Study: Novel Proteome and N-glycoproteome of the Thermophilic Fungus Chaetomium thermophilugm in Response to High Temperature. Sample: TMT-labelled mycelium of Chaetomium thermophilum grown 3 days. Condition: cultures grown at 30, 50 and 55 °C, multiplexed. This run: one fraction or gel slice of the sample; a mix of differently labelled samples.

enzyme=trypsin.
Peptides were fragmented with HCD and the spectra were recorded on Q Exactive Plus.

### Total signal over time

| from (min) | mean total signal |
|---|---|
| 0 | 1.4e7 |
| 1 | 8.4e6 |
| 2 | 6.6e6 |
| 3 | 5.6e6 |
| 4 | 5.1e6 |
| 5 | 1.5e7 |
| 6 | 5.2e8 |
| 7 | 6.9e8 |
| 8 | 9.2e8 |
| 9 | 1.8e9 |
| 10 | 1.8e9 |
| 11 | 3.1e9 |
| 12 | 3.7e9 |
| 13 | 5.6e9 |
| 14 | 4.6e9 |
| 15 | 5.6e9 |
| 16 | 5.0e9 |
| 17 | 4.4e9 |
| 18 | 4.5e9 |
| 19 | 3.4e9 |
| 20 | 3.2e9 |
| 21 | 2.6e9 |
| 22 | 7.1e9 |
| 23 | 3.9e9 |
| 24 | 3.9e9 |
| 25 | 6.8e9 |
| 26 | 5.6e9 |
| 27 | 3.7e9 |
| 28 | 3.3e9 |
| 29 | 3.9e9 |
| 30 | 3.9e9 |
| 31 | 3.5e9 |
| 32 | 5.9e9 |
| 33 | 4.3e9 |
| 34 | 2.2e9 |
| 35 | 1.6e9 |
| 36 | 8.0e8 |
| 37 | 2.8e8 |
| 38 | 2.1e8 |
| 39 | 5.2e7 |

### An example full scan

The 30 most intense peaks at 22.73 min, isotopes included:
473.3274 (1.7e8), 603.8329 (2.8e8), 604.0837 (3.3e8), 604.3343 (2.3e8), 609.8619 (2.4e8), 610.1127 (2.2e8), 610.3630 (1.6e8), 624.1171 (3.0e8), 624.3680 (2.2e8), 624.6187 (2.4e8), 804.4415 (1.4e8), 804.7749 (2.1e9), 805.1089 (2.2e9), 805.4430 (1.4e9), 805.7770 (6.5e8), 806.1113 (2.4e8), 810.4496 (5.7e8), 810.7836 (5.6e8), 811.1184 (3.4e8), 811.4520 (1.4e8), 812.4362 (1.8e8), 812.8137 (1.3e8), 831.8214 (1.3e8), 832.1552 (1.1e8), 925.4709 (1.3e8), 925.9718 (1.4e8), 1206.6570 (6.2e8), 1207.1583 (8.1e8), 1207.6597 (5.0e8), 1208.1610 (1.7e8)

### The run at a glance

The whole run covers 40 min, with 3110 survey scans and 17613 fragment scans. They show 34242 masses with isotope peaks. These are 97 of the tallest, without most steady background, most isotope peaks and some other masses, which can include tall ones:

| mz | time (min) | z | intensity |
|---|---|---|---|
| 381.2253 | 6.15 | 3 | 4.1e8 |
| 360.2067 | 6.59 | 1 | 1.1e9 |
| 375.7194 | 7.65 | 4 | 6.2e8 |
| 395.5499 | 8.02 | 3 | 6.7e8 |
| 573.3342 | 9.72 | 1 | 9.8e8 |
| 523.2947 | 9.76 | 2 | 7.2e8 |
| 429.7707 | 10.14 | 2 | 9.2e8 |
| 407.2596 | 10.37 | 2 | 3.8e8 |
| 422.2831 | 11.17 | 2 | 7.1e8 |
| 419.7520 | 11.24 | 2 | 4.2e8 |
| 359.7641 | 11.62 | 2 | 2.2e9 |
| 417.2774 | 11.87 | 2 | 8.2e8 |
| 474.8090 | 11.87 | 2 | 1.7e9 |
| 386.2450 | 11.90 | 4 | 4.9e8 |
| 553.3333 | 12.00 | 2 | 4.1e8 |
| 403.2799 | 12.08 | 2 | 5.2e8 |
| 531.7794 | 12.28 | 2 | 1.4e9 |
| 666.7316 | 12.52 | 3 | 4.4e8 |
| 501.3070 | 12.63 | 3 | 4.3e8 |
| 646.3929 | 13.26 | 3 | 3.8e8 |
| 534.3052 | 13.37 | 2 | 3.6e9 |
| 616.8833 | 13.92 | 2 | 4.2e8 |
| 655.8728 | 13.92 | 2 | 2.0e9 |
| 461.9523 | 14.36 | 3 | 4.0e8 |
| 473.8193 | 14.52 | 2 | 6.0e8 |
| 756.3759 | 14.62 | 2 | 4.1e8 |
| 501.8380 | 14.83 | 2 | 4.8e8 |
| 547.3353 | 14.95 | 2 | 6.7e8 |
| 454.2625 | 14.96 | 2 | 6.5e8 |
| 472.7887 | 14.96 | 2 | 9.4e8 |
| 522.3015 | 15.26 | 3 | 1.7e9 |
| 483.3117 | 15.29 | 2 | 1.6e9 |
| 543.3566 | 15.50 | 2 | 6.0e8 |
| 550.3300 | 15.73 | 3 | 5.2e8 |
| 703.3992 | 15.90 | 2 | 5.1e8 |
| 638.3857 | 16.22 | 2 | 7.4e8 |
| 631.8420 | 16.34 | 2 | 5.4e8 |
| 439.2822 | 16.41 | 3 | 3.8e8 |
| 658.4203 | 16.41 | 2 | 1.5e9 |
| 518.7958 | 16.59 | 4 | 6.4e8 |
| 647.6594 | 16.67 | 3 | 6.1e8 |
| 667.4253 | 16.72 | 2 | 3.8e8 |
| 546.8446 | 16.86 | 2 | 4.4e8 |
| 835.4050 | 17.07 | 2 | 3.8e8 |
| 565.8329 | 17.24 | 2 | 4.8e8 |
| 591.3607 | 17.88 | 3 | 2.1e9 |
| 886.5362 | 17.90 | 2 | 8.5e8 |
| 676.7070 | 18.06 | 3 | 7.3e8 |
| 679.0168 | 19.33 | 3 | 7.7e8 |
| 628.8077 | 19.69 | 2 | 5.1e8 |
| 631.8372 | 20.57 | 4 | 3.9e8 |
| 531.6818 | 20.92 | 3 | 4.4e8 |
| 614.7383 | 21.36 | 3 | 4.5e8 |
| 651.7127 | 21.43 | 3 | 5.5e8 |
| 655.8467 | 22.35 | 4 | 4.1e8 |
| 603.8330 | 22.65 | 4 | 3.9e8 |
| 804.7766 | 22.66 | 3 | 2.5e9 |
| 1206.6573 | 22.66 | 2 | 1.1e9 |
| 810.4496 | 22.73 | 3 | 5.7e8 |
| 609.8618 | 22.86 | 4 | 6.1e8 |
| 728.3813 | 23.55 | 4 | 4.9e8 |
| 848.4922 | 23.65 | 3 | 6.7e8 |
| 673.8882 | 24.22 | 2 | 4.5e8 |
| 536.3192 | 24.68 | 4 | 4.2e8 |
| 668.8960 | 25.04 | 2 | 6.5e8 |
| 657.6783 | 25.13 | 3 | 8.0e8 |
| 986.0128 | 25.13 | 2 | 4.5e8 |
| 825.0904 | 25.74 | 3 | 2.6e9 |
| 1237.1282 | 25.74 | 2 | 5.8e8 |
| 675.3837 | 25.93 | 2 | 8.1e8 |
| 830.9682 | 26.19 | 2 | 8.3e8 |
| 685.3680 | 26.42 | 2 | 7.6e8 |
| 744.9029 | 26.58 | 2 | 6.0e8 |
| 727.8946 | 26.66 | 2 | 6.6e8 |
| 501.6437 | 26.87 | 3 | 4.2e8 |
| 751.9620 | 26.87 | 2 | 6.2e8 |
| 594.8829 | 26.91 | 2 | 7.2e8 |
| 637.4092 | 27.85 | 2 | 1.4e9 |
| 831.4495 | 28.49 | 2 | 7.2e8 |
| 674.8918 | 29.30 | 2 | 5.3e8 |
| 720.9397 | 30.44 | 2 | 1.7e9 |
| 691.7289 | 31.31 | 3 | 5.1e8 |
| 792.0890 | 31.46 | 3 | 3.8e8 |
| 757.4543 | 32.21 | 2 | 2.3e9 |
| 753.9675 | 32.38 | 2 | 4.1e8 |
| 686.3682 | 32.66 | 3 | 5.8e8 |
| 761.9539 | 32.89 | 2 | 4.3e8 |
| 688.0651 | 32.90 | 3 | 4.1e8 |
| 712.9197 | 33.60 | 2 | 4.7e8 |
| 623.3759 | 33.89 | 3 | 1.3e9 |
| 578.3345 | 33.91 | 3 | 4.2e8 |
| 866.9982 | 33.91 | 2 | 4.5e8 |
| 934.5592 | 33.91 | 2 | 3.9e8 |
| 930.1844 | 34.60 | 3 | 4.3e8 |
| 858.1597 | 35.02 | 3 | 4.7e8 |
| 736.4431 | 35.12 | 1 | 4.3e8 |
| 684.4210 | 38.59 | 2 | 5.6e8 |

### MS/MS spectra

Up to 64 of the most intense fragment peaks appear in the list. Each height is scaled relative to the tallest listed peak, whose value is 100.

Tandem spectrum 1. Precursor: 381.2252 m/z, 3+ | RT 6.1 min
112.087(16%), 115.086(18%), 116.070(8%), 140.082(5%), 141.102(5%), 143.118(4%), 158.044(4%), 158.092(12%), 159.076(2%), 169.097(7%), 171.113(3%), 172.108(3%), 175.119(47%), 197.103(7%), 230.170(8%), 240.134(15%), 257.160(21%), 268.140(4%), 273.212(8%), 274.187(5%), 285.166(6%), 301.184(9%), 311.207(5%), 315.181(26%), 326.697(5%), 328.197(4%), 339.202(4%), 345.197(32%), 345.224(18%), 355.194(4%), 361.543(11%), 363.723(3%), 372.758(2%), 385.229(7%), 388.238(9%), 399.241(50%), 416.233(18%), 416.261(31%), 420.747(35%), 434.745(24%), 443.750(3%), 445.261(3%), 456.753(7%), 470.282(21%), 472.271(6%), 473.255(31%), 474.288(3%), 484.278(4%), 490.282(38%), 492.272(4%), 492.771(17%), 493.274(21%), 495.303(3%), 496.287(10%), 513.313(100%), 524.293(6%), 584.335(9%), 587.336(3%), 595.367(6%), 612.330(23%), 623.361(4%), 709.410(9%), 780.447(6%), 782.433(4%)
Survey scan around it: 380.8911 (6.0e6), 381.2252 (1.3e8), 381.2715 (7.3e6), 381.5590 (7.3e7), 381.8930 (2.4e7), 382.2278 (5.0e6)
Assignment: [TMT6plex]-DAGRPAAVR (secure)
Labelled peaks: {"175.119": "y1", "274.187": "y2", "345.224": "y3", "416.261": "y4", "513.313": "y5", "257.160": "y5++", "363.723": "y7++", "399.241": "y8++", "345.197": "b1", "416.233": "b2", "473.255": "b3", "315.181": "b4++", "434.745": "b7++", "484.278": "b8++", "158.092": "y1-NH3", "328.197": "y3-NH3", "496.287": "y5-NH3", "326.697": "y6-NH3++", "709.410": "y7-NH3", "780.447": "y8-NH3", "612.330": "b4-NH3", "355.194": "b5-NH3++", "388.238": "a2", "445.261": "a3", "141.102": "int. PA-CO", "143.118": "int. AV-CO", "169.097": "int. PA", "171.113": "int. AV", "240.134": "int. PAA", "285.166": "int. AGR", "339.202": "int. PAAV", "112.087": "immonium R-NH3", "230.170": "whole tag"}

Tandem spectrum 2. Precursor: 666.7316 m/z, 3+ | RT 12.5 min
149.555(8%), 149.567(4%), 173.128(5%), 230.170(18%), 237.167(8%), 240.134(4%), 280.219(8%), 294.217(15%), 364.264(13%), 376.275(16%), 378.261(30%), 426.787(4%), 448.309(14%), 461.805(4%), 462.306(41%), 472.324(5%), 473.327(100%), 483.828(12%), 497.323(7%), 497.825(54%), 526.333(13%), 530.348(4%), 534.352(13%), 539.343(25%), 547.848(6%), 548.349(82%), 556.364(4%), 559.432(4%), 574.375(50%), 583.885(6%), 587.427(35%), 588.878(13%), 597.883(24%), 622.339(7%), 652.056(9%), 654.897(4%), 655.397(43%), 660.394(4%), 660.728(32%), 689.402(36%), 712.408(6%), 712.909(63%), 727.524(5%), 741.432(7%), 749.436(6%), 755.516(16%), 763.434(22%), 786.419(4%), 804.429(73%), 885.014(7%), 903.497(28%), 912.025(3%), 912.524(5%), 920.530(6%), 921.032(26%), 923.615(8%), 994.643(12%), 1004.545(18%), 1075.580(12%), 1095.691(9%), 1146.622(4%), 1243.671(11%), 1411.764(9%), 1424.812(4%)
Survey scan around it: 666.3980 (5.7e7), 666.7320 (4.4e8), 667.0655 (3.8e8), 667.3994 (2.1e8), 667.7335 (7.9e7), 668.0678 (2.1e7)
Assignment: [TMT6plex]-K[TMT6plex]PAPAATVDDTPK[TMT6plex] (secure)
Labelled peaks: {"376.275": "y1", "473.327": "y2", "237.167": "y2++", "574.375": "y3", "689.402": "y4", "804.429": "y5", "903.497": "y6", "1004.545": "y7", "1075.580": "y8", "1146.622": "y9", "1243.671": "y10", "622.339": "y10++", "1411.764": "y12", "587.427": "b1", "294.217": "b1++", "755.516": "b3", "378.261": "b3++", "426.787": "b4++", "923.615": "b5", "462.306": "b5++", "994.643": "b6", "497.825": "b6++", "1095.691": "b7", "548.349": "b7++", "597.883": "b8++", "655.397": "b9++", "1424.812": "b10", "712.909": "b10++", "763.434": "b11++", "556.364": "y3-H2O", "786.419": "y5-H2O", "539.343": "b7-H2O++", "588.878": "b8-H2O++", "559.432": "a1", "727.524": "a3", "660.728": "prec-H2O+++", "240.134": "int. APA", "230.170": "whole tag"}

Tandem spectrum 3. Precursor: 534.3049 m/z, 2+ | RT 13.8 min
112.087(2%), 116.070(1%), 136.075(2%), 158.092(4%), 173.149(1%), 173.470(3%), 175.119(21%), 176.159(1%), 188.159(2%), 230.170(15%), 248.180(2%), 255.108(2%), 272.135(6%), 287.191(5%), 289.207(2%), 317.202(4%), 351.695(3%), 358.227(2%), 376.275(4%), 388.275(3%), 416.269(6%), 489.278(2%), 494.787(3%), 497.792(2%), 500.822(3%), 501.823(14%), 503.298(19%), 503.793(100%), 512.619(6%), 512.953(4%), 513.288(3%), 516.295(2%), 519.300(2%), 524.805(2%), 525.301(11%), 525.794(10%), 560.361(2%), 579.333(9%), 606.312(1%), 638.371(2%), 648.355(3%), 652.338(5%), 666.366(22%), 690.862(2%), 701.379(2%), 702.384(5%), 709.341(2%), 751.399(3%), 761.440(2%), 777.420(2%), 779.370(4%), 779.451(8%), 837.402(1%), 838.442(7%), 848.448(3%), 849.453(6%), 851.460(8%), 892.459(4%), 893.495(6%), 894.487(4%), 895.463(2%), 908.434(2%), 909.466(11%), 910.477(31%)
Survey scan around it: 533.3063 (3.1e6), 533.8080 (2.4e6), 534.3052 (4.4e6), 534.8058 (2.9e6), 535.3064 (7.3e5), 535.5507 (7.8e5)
Assignment: [TMT6plex]-SVYSINR (secure)
Labelled peaks: {"175.119": "y1", "489.278": "y4", "652.338": "y5", "317.202": "b1", "416.269": "b2", "579.333": "b3", "666.366": "b4", "779.451": "b5", "893.495": "b6", "158.092": "y1-NH3", "272.135": "y2-NH3", "648.355": "b4-H2O", "761.440": "b5-H2O", "289.207": "a1", "388.275": "a2", "638.371": "a4", "525.301": "prec-H2O++", "525.794": "prec-NH3++", "112.087": "immonium R-NH3", "136.075": "immonium Y", "230.170": "whole tag"}

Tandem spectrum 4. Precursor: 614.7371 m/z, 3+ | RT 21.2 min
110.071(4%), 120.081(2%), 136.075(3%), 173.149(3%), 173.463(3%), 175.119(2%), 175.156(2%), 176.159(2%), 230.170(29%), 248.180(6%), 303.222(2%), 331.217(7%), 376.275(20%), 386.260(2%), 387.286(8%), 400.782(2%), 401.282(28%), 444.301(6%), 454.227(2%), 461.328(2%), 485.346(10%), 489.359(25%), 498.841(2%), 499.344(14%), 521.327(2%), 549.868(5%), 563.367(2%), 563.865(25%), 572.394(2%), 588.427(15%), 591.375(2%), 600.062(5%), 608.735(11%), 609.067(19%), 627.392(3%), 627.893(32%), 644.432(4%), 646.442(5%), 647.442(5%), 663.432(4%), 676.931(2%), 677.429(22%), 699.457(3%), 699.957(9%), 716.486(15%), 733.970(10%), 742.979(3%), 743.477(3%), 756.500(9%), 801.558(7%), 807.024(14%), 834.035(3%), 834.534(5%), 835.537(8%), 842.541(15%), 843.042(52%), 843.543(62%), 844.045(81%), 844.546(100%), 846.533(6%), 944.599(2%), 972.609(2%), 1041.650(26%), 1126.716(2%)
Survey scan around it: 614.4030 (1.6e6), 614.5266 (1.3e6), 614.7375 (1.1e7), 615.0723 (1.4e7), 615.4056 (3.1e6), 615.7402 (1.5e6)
Assignment: [TMT6plex]-TLK[TMT6plex]PVEQVLK[TMT6plex] (secure)
Labelled peaks: {"376.275": "y1", "489.359": "y2", "588.427": "y3", "716.486": "y4", "944.599": "y6", "1041.650": "y7", "521.327": "y7++", "699.957": "y8++", "756.500": "y9++", "331.217": "b1", "444.301": "b2", "801.558": "b3", "401.282": "b3++", "499.344": "b5++", "1126.716": "b6", "563.865": "b6++", "627.893": "b7++", "677.429": "b8++", "733.970": "b9++", "699.457": "y4-NH3", "303.222": "a1", "608.735": "prec-H2O+++", "609.067": "prec-NH3+++", "454.227": "int. PVEQ", "230.170": "whole tag"}

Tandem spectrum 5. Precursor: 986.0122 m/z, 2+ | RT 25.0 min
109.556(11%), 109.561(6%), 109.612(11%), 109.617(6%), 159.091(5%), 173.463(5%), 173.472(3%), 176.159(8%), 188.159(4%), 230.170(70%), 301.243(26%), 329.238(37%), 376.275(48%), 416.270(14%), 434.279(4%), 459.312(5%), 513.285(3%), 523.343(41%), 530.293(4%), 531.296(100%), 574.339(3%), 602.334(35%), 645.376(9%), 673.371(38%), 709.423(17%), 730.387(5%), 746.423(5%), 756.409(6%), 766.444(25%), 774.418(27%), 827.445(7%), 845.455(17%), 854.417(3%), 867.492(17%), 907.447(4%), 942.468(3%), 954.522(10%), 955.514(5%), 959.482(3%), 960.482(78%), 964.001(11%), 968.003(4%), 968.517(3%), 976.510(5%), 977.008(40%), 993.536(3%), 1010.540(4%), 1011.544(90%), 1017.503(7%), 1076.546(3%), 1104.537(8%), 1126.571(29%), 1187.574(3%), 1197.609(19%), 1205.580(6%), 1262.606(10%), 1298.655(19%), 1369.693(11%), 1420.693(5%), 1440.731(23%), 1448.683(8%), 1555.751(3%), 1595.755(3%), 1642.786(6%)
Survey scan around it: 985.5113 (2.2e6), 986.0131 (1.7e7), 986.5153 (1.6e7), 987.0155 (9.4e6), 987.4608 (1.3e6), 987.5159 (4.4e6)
Assignment: [TMT6plex]-VSDAATADGSTGWFK[TMT6plex] (secure)
Labelled peaks: {"376.275": "y1", "523.343": "y2", "709.423": "y3", "766.444": "y4", "867.492": "y5", "954.522": "y6", "1011.544": "y7", "1126.571": "y8", "1197.609": "y9", "1298.655": "y10", "1369.693": "y11", "1440.731": "y12", "1555.751": "y13", "1642.786": "y14", "329.238": "b1", "416.270": "b2", "531.296": "b3", "602.334": "b4", "673.371": "b5", "774.418": "b6", "845.455": "b7", "960.482": "b8", "1017.503": "b9", "1104.537": "b10", "1205.580": "b11", "1262.606": "b12", "1448.683": "b13", "1595.755": "b14", "993.536": "y7-H2O", "513.285": "b3-H2O", "756.409": "b6-H2O", "827.445": "b7-H2O", "942.468": "b8-H2O", "1187.574": "b11-H2O", "301.243": "a1", "574.339": "a4", "645.376": "a5", "746.423": "a6", "1076.546": "a10", "1420.693": "a13", "977.008": "prec-H2O++", "159.091": "immonium W", "230.170": "whole tag"}

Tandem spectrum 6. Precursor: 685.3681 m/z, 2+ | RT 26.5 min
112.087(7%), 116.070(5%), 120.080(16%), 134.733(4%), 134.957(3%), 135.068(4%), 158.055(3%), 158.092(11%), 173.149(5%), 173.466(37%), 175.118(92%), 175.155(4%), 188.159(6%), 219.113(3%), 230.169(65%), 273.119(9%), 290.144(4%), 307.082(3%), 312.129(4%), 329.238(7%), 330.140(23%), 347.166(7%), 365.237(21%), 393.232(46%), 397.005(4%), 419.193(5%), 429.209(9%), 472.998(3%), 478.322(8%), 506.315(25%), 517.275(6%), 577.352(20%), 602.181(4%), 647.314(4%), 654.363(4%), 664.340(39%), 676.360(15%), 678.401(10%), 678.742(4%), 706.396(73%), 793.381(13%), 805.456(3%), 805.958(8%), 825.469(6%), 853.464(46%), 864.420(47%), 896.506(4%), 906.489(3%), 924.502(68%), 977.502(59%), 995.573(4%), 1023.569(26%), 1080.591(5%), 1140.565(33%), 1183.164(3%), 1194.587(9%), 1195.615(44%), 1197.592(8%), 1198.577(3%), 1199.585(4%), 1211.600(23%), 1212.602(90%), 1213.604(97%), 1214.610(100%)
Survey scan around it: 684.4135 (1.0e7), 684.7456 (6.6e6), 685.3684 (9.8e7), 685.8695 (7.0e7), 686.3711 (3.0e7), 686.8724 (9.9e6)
Assignment: [TMT6plex]-YLAEFAVGDR (secure)
Labelled peaks: {"175.118": "y1", "290.144": "y2", "347.166": "y3", "517.275": "y5", "664.340": "y6", "793.381": "y7", "864.420": "y8", "977.502": "y9", "393.232": "b1", "506.315": "b2", "577.352": "b3", "706.396": "b4", "853.464": "b5", "924.502": "b6", "1023.569": "b7", "1080.591": "b8", "1195.615": "b9", "158.092": "y1-NH3", "273.119": "y2-NH3", "330.140": "y3-NH3", "429.209": "y4-NH3", "647.314": "y6-NH3", "906.489": "b6-H2O", "365.237": "a1", "478.322": "a2", "678.401": "a4", "825.469": "a5", "896.506": "a6", "995.573": "a7", "676.360": "prec-H2O++", "219.113": "int. FA", "419.193": "int. AEFA", "112.087": "immonium R-NH3", "120.080": "immonium F", "230.169": "whole tag"}

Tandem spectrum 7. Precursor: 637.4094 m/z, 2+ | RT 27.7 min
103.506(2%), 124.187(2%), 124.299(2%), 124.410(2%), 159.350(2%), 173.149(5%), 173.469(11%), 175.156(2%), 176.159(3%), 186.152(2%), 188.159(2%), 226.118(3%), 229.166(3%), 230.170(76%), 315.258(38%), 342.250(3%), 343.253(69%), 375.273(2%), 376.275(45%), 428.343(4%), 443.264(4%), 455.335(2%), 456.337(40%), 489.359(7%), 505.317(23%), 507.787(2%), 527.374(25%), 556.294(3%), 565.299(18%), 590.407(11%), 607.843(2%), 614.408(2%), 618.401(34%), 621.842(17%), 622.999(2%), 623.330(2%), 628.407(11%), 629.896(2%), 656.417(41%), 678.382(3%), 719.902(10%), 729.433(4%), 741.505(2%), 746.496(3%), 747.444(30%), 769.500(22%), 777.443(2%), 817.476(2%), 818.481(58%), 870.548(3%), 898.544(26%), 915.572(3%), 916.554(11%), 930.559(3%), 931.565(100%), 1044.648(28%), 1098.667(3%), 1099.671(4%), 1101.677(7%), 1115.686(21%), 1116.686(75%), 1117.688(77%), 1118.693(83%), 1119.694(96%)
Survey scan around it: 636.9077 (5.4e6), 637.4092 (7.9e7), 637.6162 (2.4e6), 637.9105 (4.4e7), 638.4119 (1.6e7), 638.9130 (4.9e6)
Assignment: [TMT6plex]-ILAELEK[TMT6plex] (uncertain) or [TMT6plex]-LLAEIEK[TMT6plex] (outside chance) or [TMT6plex]-LLAELEK[TMT6plex] (outside chance)
The sequence fits with Ile and with Leu.
Labelled peaks for the first candidate: {"376.275": "y1", "505.317": "y2", "618.401": "y3", "747.444": "y4", "818.481": "y5", "931.565": "y6", "343.253": "b1", "456.337": "b2", "527.374": "b3", "656.417": "b4", "769.500": "b5", "898.544": "b6", "729.433": "y4-H2O", "315.258": "a1", "428.343": "a2", "741.505": "a5", "870.548": "a6", "628.407": "prec-H2O++", "230.170": "whole tag"}

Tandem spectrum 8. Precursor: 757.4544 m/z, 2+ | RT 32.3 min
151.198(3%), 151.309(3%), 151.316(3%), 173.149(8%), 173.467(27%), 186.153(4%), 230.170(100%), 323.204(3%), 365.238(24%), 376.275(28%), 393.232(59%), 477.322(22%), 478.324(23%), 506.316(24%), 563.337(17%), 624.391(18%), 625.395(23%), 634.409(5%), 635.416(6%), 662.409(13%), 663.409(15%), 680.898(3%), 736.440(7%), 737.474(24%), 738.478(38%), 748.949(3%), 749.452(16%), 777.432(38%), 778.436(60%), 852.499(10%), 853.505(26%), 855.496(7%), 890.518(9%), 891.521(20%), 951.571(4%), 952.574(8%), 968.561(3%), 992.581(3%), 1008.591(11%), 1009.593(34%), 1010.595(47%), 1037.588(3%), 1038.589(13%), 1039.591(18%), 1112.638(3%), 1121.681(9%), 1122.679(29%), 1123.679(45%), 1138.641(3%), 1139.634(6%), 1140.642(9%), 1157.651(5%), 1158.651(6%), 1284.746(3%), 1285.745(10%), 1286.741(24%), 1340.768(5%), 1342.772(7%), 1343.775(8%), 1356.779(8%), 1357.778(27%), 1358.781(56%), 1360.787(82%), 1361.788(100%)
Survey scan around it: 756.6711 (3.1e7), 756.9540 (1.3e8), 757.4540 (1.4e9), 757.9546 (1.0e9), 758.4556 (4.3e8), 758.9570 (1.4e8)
Assignment: [TMT6plex]-YLGVDLFTK[TMT6plex] (secure)
Labelled peaks: {"376.275": "y1", "477.322": "y2", "624.391": "y3", "737.474": "y4", "852.499": "y5", "951.571": "y6", "1008.591": "y7", "1121.681": "y8", "393.232": "b1", "506.316": "b2", "563.337": "b3", "662.409": "b4", "777.432": "b5", "890.518": "b6", "1037.588": "b7", "1138.641": "b8", "365.238": "a1", "478.324": "a2", "634.409": "a4", "1009.593": "a7", "230.170": "whole tag"}

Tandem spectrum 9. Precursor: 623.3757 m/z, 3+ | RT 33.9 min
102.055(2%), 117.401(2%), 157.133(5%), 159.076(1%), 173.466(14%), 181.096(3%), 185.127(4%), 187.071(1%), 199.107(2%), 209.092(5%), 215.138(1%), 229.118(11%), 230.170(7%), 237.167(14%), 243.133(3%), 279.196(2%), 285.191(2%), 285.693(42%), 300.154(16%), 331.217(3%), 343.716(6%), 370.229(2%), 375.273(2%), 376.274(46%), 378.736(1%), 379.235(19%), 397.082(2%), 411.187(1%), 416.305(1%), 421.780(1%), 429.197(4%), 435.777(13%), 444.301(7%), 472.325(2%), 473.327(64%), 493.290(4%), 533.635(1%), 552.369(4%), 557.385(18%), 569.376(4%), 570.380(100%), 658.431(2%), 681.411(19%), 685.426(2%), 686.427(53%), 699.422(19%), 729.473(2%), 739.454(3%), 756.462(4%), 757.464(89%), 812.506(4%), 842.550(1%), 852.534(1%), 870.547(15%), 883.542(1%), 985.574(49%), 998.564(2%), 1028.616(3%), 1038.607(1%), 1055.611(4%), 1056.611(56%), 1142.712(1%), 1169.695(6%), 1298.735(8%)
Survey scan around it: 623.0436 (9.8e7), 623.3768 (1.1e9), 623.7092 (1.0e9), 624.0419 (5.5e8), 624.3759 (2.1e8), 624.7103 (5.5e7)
Assignment: [TMT6plex]-TLLEAIDAIEPPK[TMT6plex] (secure)
Labelled peaks: {"376.274": "y1", "473.327": "y2", "237.167": "y2++", "570.380": "y3", "285.693": "y3++", "699.422": "y4", "812.506": "y5", "883.542": "y6", "998.564": "y7", "331.217": "b1", "444.301": "b2", "557.385": "b3", "686.427": "b4", "757.464": "b5", "870.547": "b6", "985.574": "b7", "1056.611": "b8", "1169.695": "b9", "1298.735": "b10", "552.369": "y3-H2O", "681.411": "y4-H2O", "739.454": "b5-H2O", "852.534": "b6-H2O", "1038.607": "b8-H2O", "416.305": "a2", "658.431": "a4", "729.473": "a5", "842.550": "a6", "1028.616": "a8", "157.133": "int. AI-CO", "159.076": "int. DA-CO", "185.127": "int. AI", "187.071": "int. DA", "215.138": "int. LE-CO", "229.118": "int. ID", "243.133": "int. LE", "300.154": "int. AID", "429.197": "int. EAID", "102.055": "immonium E", "230.170": "whole tag"}

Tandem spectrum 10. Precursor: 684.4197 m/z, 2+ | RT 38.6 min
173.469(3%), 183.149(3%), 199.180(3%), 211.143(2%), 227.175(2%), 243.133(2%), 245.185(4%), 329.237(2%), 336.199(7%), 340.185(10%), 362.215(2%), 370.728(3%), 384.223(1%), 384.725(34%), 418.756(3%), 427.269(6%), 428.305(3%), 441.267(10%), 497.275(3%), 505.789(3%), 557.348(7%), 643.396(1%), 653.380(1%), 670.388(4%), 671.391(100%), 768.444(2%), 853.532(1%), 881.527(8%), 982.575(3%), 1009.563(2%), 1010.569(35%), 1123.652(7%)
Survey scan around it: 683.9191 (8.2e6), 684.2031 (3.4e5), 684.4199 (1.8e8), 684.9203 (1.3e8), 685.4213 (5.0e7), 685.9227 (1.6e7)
Assignment: [TMT6plex]-VVENPLELLL (secure)
Labelled peaks: {"245.185": "y2", "329.237": "b1", "428.305": "b2", "557.348": "b3", "671.391": "b4", "768.444": "b5", "881.527": "b6", "1010.569": "b7", "1123.652": "b8", "227.175": "y2-H2O", "653.380": "b4-H2O", "643.396": "a4", "853.532": "a6", "982.575": "a7", "183.149": "int. PL-CO", "211.143": "int. PL", "243.133": "int. LE", "340.185": "int. PLE"}

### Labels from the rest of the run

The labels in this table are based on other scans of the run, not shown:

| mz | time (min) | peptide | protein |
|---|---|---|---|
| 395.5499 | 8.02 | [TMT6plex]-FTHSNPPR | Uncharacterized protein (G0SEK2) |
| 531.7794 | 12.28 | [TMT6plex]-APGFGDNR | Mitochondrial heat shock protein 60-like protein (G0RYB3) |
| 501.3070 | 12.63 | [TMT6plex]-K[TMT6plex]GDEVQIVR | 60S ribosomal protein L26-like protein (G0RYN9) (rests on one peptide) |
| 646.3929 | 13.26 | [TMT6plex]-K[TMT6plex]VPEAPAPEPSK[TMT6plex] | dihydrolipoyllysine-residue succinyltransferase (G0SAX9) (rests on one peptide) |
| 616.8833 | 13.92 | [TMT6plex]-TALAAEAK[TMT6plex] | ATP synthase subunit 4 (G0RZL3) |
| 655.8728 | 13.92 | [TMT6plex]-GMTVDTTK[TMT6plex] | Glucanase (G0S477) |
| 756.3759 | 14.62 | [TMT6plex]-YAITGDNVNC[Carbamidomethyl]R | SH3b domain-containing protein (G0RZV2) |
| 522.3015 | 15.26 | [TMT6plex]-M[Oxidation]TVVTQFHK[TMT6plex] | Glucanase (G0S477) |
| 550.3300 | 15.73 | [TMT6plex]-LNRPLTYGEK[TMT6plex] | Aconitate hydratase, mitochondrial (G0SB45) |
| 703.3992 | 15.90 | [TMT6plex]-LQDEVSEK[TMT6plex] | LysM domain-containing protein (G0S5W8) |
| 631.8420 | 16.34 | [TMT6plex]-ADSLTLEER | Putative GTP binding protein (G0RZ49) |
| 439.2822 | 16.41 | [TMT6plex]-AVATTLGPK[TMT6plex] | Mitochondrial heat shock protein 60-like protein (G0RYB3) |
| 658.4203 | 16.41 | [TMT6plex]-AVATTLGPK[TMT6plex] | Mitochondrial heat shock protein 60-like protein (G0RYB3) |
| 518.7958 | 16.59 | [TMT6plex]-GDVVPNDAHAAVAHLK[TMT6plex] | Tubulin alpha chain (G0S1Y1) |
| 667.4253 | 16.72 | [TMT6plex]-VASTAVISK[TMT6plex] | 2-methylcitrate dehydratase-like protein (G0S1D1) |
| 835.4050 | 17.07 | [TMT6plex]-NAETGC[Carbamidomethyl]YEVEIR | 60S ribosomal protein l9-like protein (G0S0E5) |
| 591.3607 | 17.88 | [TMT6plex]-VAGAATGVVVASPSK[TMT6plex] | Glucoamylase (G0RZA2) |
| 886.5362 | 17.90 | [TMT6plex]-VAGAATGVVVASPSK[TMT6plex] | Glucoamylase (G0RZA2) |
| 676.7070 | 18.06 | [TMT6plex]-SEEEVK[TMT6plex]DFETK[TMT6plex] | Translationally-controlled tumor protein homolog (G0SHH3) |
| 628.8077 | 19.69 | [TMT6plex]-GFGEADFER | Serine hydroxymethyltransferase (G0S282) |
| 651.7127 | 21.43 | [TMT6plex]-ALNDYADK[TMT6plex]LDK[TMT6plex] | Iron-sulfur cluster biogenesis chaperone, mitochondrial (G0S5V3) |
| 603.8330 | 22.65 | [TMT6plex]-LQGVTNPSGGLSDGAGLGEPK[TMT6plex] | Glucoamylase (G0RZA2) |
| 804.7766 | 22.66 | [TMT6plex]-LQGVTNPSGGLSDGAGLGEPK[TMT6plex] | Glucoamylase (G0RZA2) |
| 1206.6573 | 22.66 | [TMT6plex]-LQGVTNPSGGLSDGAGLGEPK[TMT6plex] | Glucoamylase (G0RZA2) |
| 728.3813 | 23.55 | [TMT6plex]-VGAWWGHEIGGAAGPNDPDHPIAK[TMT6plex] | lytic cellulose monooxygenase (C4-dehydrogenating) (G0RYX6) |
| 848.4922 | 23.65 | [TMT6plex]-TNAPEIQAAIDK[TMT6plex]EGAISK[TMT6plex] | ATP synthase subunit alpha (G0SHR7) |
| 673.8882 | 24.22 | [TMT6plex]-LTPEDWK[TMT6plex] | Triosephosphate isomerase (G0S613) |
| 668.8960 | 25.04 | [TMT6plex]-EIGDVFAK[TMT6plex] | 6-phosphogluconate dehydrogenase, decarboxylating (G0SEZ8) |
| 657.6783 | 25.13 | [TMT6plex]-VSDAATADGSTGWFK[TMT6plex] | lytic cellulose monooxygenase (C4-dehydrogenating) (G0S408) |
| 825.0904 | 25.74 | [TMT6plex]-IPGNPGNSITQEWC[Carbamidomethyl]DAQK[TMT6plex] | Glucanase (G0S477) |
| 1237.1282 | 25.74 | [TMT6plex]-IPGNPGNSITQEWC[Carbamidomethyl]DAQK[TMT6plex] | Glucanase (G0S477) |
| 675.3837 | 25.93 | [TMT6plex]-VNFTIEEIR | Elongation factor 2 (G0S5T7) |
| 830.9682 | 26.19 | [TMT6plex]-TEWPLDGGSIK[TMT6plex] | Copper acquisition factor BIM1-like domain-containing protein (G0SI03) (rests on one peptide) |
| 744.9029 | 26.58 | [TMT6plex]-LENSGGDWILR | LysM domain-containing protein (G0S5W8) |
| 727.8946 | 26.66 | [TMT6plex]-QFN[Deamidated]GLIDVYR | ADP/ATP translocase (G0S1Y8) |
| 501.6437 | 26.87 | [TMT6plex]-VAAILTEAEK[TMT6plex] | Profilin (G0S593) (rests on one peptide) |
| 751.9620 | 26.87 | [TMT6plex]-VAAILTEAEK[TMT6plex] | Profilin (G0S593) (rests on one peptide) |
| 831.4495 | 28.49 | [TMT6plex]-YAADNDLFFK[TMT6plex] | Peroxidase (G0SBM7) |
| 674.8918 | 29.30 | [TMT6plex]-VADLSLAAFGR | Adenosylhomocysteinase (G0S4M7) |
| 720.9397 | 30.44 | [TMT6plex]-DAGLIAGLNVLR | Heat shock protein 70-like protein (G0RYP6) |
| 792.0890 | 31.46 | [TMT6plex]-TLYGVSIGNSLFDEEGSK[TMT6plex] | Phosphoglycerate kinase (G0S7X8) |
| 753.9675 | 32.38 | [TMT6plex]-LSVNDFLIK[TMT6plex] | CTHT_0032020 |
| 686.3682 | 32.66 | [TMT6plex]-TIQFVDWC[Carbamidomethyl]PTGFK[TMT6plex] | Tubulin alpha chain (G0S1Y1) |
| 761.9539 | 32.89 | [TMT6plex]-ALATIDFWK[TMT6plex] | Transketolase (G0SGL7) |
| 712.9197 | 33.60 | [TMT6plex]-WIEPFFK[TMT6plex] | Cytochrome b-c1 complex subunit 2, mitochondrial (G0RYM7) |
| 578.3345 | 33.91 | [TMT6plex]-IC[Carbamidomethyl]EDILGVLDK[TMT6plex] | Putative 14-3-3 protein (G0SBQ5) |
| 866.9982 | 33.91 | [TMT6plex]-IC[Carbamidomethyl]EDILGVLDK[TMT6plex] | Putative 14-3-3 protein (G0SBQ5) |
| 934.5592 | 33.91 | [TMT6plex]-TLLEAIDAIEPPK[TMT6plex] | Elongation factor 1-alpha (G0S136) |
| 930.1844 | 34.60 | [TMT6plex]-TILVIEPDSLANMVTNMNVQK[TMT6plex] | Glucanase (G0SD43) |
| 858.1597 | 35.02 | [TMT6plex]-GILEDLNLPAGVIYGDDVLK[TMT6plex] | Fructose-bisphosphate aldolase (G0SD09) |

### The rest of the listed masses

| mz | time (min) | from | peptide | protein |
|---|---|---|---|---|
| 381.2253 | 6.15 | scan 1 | [TMT6plex]-DAGRPAAVR | Glucanase (G0SD43) |
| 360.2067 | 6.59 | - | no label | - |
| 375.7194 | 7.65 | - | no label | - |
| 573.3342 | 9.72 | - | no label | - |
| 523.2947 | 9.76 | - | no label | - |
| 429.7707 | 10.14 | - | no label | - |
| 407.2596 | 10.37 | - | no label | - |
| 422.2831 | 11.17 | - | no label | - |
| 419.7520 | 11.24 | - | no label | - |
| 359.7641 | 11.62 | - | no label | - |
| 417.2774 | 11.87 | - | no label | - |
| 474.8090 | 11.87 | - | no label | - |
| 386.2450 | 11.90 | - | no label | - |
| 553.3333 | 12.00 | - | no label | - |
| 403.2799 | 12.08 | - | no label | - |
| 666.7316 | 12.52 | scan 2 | [TMT6plex]-K[TMT6plex]PAPAATVDDTPK[TMT6plex] | Major facilitator superfamily (MFS) profile domain-containing protein (G0SCI1) |
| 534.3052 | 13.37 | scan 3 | [TMT6plex]-SVYSINR | Glucoamylase (G0RZA2) |
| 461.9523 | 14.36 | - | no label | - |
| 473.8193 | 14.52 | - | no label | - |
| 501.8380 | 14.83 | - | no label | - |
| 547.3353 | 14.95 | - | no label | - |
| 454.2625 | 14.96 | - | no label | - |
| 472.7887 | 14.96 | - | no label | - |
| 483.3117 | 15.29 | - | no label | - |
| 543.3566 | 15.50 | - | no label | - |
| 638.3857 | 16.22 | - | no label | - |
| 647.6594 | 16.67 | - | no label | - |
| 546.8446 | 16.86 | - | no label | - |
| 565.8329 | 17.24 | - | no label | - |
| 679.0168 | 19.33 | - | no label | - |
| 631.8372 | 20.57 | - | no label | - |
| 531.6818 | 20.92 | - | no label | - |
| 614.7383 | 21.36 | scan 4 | [TMT6plex]-TLK[TMT6plex]PVEQVLK[TMT6plex] | Endoplasmic reticulum chaperone BiP (G0S916) |
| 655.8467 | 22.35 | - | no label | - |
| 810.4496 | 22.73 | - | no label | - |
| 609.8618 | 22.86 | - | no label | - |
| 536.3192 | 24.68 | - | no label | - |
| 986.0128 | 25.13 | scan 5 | [TMT6plex]-VSDAATADGSTGWFK[TMT6plex] | lytic cellulose monooxygenase (C4-dehydrogenating) (G0S408) |
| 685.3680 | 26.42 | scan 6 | [TMT6plex]-YLAEFAVGDR | Putative 14-3-3 protein (G0SBQ5) |
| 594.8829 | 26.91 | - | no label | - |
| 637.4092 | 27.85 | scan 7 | [TMT6plex]-ILAELEK[TMT6plex] (I or L uncertain) | ATP synthase subunit beta (G0RYC9) |
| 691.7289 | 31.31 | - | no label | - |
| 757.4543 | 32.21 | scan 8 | [TMT6plex]-YLGVDLFTK[TMT6plex] | Putative woronin body protein (G0S1L2) |
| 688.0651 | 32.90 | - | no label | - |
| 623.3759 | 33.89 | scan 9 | [TMT6plex]-TLLEAIDAIEPPK[TMT6plex] | Elongation factor 1-alpha (G0S136) |
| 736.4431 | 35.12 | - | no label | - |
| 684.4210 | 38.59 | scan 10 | [TMT6plex]-VVENPLELLL | CTHT_0032020 |

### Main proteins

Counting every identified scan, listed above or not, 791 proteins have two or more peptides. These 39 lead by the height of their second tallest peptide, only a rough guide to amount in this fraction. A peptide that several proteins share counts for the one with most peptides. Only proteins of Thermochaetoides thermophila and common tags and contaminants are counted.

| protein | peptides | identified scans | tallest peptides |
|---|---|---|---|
| Glucoamylase (CTHT_0002240, G0RZA2, Chaetomium thermophilum) | 25 | 86 | 3.6e9 2.1e9 1.1e9 |
| Glucanase (CTHT_0031000, G0S477, Chaetomium thermophilum) | 18 | 60 | 2.6e9 2.0e9 1.7e9 |
| Mitochondrial heat shock protein 60-like protein (CTHT_0006080, G0RYB3, Chaetomium thermophilum) | 15 | 30 | 1.5e9 1.4e9 5.9e7 |
| Elongation factor 1-alpha (CTHT_0012210, G0S136, Chaetomium thermophilum) | 13 | 32 | 3.3e9 1.3e9 1.6e7 |
| Tubulin alpha chain (CTHT_0015250, G0S1Y1, Chaetomium thermophilum) | 3 | 9 | 6.4e8 5.8e8 5.2e6 |
| LysM domain-containing protein (CTHT_0025200, G0S5W8, Chaetomium thermophilum) | 3 | 6 | 6.0e8 5.1e8 4.6e6 |
| Putative 14-3-3 protein (CTHT_0054410, G0SBQ5, Chaetomium thermophilum) | 4 | 13 | 7.6e8 4.5e8 4.7e6 |
| Glucanase (CTHT_0050750, G0SD43, Chaetomium thermophilum) | 5 | 15 | 4.3e8 4.1e8 1.2e7 |
| Dihydrolipoyllysine-residue acetyltransferase component of pyruvate dehydrogenase complex, mitochondrial (CTHT_0032020, G0S4X6, Chaetomium thermophilum) | 4 | 9 | 5.6e8 4.1e8 1.6e8 |
| 6-phosphogluconate dehydrogenase, decarboxylating (CTHT_0060270, G0SEZ8, Chaetomium thermophilum) | 9 | 15 | 6.5e8 3.4e8 1.2e7 |
| Cytochrome b-c1 complex subunit 2, mitochondrial (CTHT_0007240, G0RYM7, Chaetomium thermophilum) | 7 | 8 | 4.7e8 3.3e8 6.8e7 |
| Fructose-bisphosphate aldolase (CTHT_0050360, G0SD09, Chaetomium thermophilum) | 9 | 23 | 4.7e8 2.5e8 4.5e7 |
| SH3b domain-containing protein (CTHT_0004310, G0RZV2, Chaetomium thermophilum) | 3 | 13 | 4.1e8 2.5e8 0 |
| Meiotic expression up-regulated protein 6 PH domain-containing protein (CTHT_0073550, G0SHV9, Chaetomium thermophilum) | 6 | 10 | 3.6e8 2.5e8 1.0e7 |
| Elongation factor Tu (CTHT_0065730, G0SGB5, Chaetomium thermophilum) | 8 | 18 | 2.8e8 2.2e8 3.3e7 |
| Neutral ceramidase (CTHT_0041230, G0SA72, Chaetomium thermophilum) | 7 | 12 | 2.9e8 2.2e8 2.6e7 |
| Dipeptidyl peptidase 3 (CTHT_0009590, G0S0D1, Chaetomium thermophilum) | 5 | 10 | 3.6e8 2.1e8 1.5e8 |
| Heat shock protein 70-like protein (CTHT_0007430, G0RYP6, Chaetomium thermophilum) | 14 | 26 | 1.7e9 1.9e8 6.8e7 |
| Putative bifunctional purine biosynthesis protein (CTHT_0057880, G0SCN7, Chaetomium thermophilum) | 4 | 10 | 1.6e8 1.6e8 1.1e8 |
| Elongation factor 2 (CTHT_0033570, G0S5T7, Chaetomium thermophilum) | 12 | 17 | 8.1e8 1.5e8 3.1e7 |
| Serine hydroxymethyltransferase (CTHT_0016310, G0S282, Chaetomium thermophilum) | 7 | 12 | 5.1e8 1.5e8 7.4e7 |
| Peroxidase (CTHT_0054130, G0SBM7, Chaetomium thermophilum) | 2 | 11 | 7.2e8 1.5e8 |
| Pyruvate dehydrogenase E1 component subunit alpha, mitochondrial (CTHT_0069820, G0SHF3, Chaetomium thermophilum) | 7 | 11 | 1.4e8 1.3e8 6.5e7 |
| Putative tropomyosin protein (CTHT_0027890, G0S7E8, Chaetomium thermophilum) | 3 | 6 | 2.1e8 1.3e8 2.1e7 |
| Putative 60S ribosomal protein (CTHT_0059140, G0SD68, Chaetomium thermophilum) | 2 | 3 | 3.3e8 1.3e8 |
| Dolichyl-diphosphooligosaccharide--protein glycosyltransferase subunit STT3 (CTHT_0009650, G0S0D7, Chaetomium thermophilum) | 3 | 4 | 1.8e8 1.2e8 1.2e7 |
| Elongation factor 1-gamma-like protein (CTHT_0067860, G0SGX0, Chaetomium thermophilum) | 8 | 31 | 2.9e8 1.1e8 1.1e8 |
| Putative GTP binding protein (CTHT_0001700, G0RZ49, Chaetomium thermophilum) | 6 | 8 | 5.4e8 1.1e8 8.7e7 |
| S-adenosylmethionine synthase (CTHT_0009260, G0S098, Chaetomium thermophilum) | 4 | 6 | 1.8e8 1.1e8 9.7e6 |
| Putative cell division control protein (CTHT_0027280, G0S6Y2, Chaetomium thermophilum) | 11 | 18 | 1.8e8 1.0e8 8.9e7 |
| T-complex protein 1 subunit eta (CTHT_0018870, G0S2X8, Chaetomium thermophilum) | 6 | 12 | 1.3e8 1.0e8 2.6e7 |
| L-glutamate gamma-semialdehyde dehydrogenase (CTHT_0060010, G0SEX2, Chaetomium thermophilum) | 3 | 9 | 1.2e8 1.0e8 1.4e7 |
| Pyruvate carboxylase (CTHT_0073000, G0SHQ5, Chaetomium thermophilum) | 5 | 7 | 2.2e8 9.9e7 3.7e7 |
| 2-oxoglutarate dehydrogenase, mitochondrial (CTHT_0001270, G0RZ09, Chaetomium thermophilum) | 5 | 7 | 1.0e8 9.9e7 8.8e7 |
| Band 7 domain-containing protein (CTHT_0019930, G0S372, Chaetomium thermophilum) | 5 | 10 | 1.5e8 9.5e7 2.2e7 |
| Cytochrome b-c1 complex subunit 7 (CTHT_0063540, G0SEF3, Chaetomium thermophilum) | 3 | 7 | 1.3e8 9.4e7 5.3e6 |
| Eukaryotic translation initiation factor 2 subunit gamma (CTHT_0054370, G0SBQ1, Chaetomium thermophilum) | 3 | 4 | 1.1e8 9.0e7 3.8e7 |
| Putative woronin body protein (CTHT_0014000, G0S1L2, Chaetomium thermophilum) | 5 | 19 | 2.3e9 8.9e7 8.8e6 |
| Isocitrate lyase (CTHT_0010800, G0S0P9, Chaetomium thermophilum) | 5 | 7 | 1.2e8 8.9e7 2.6e7 |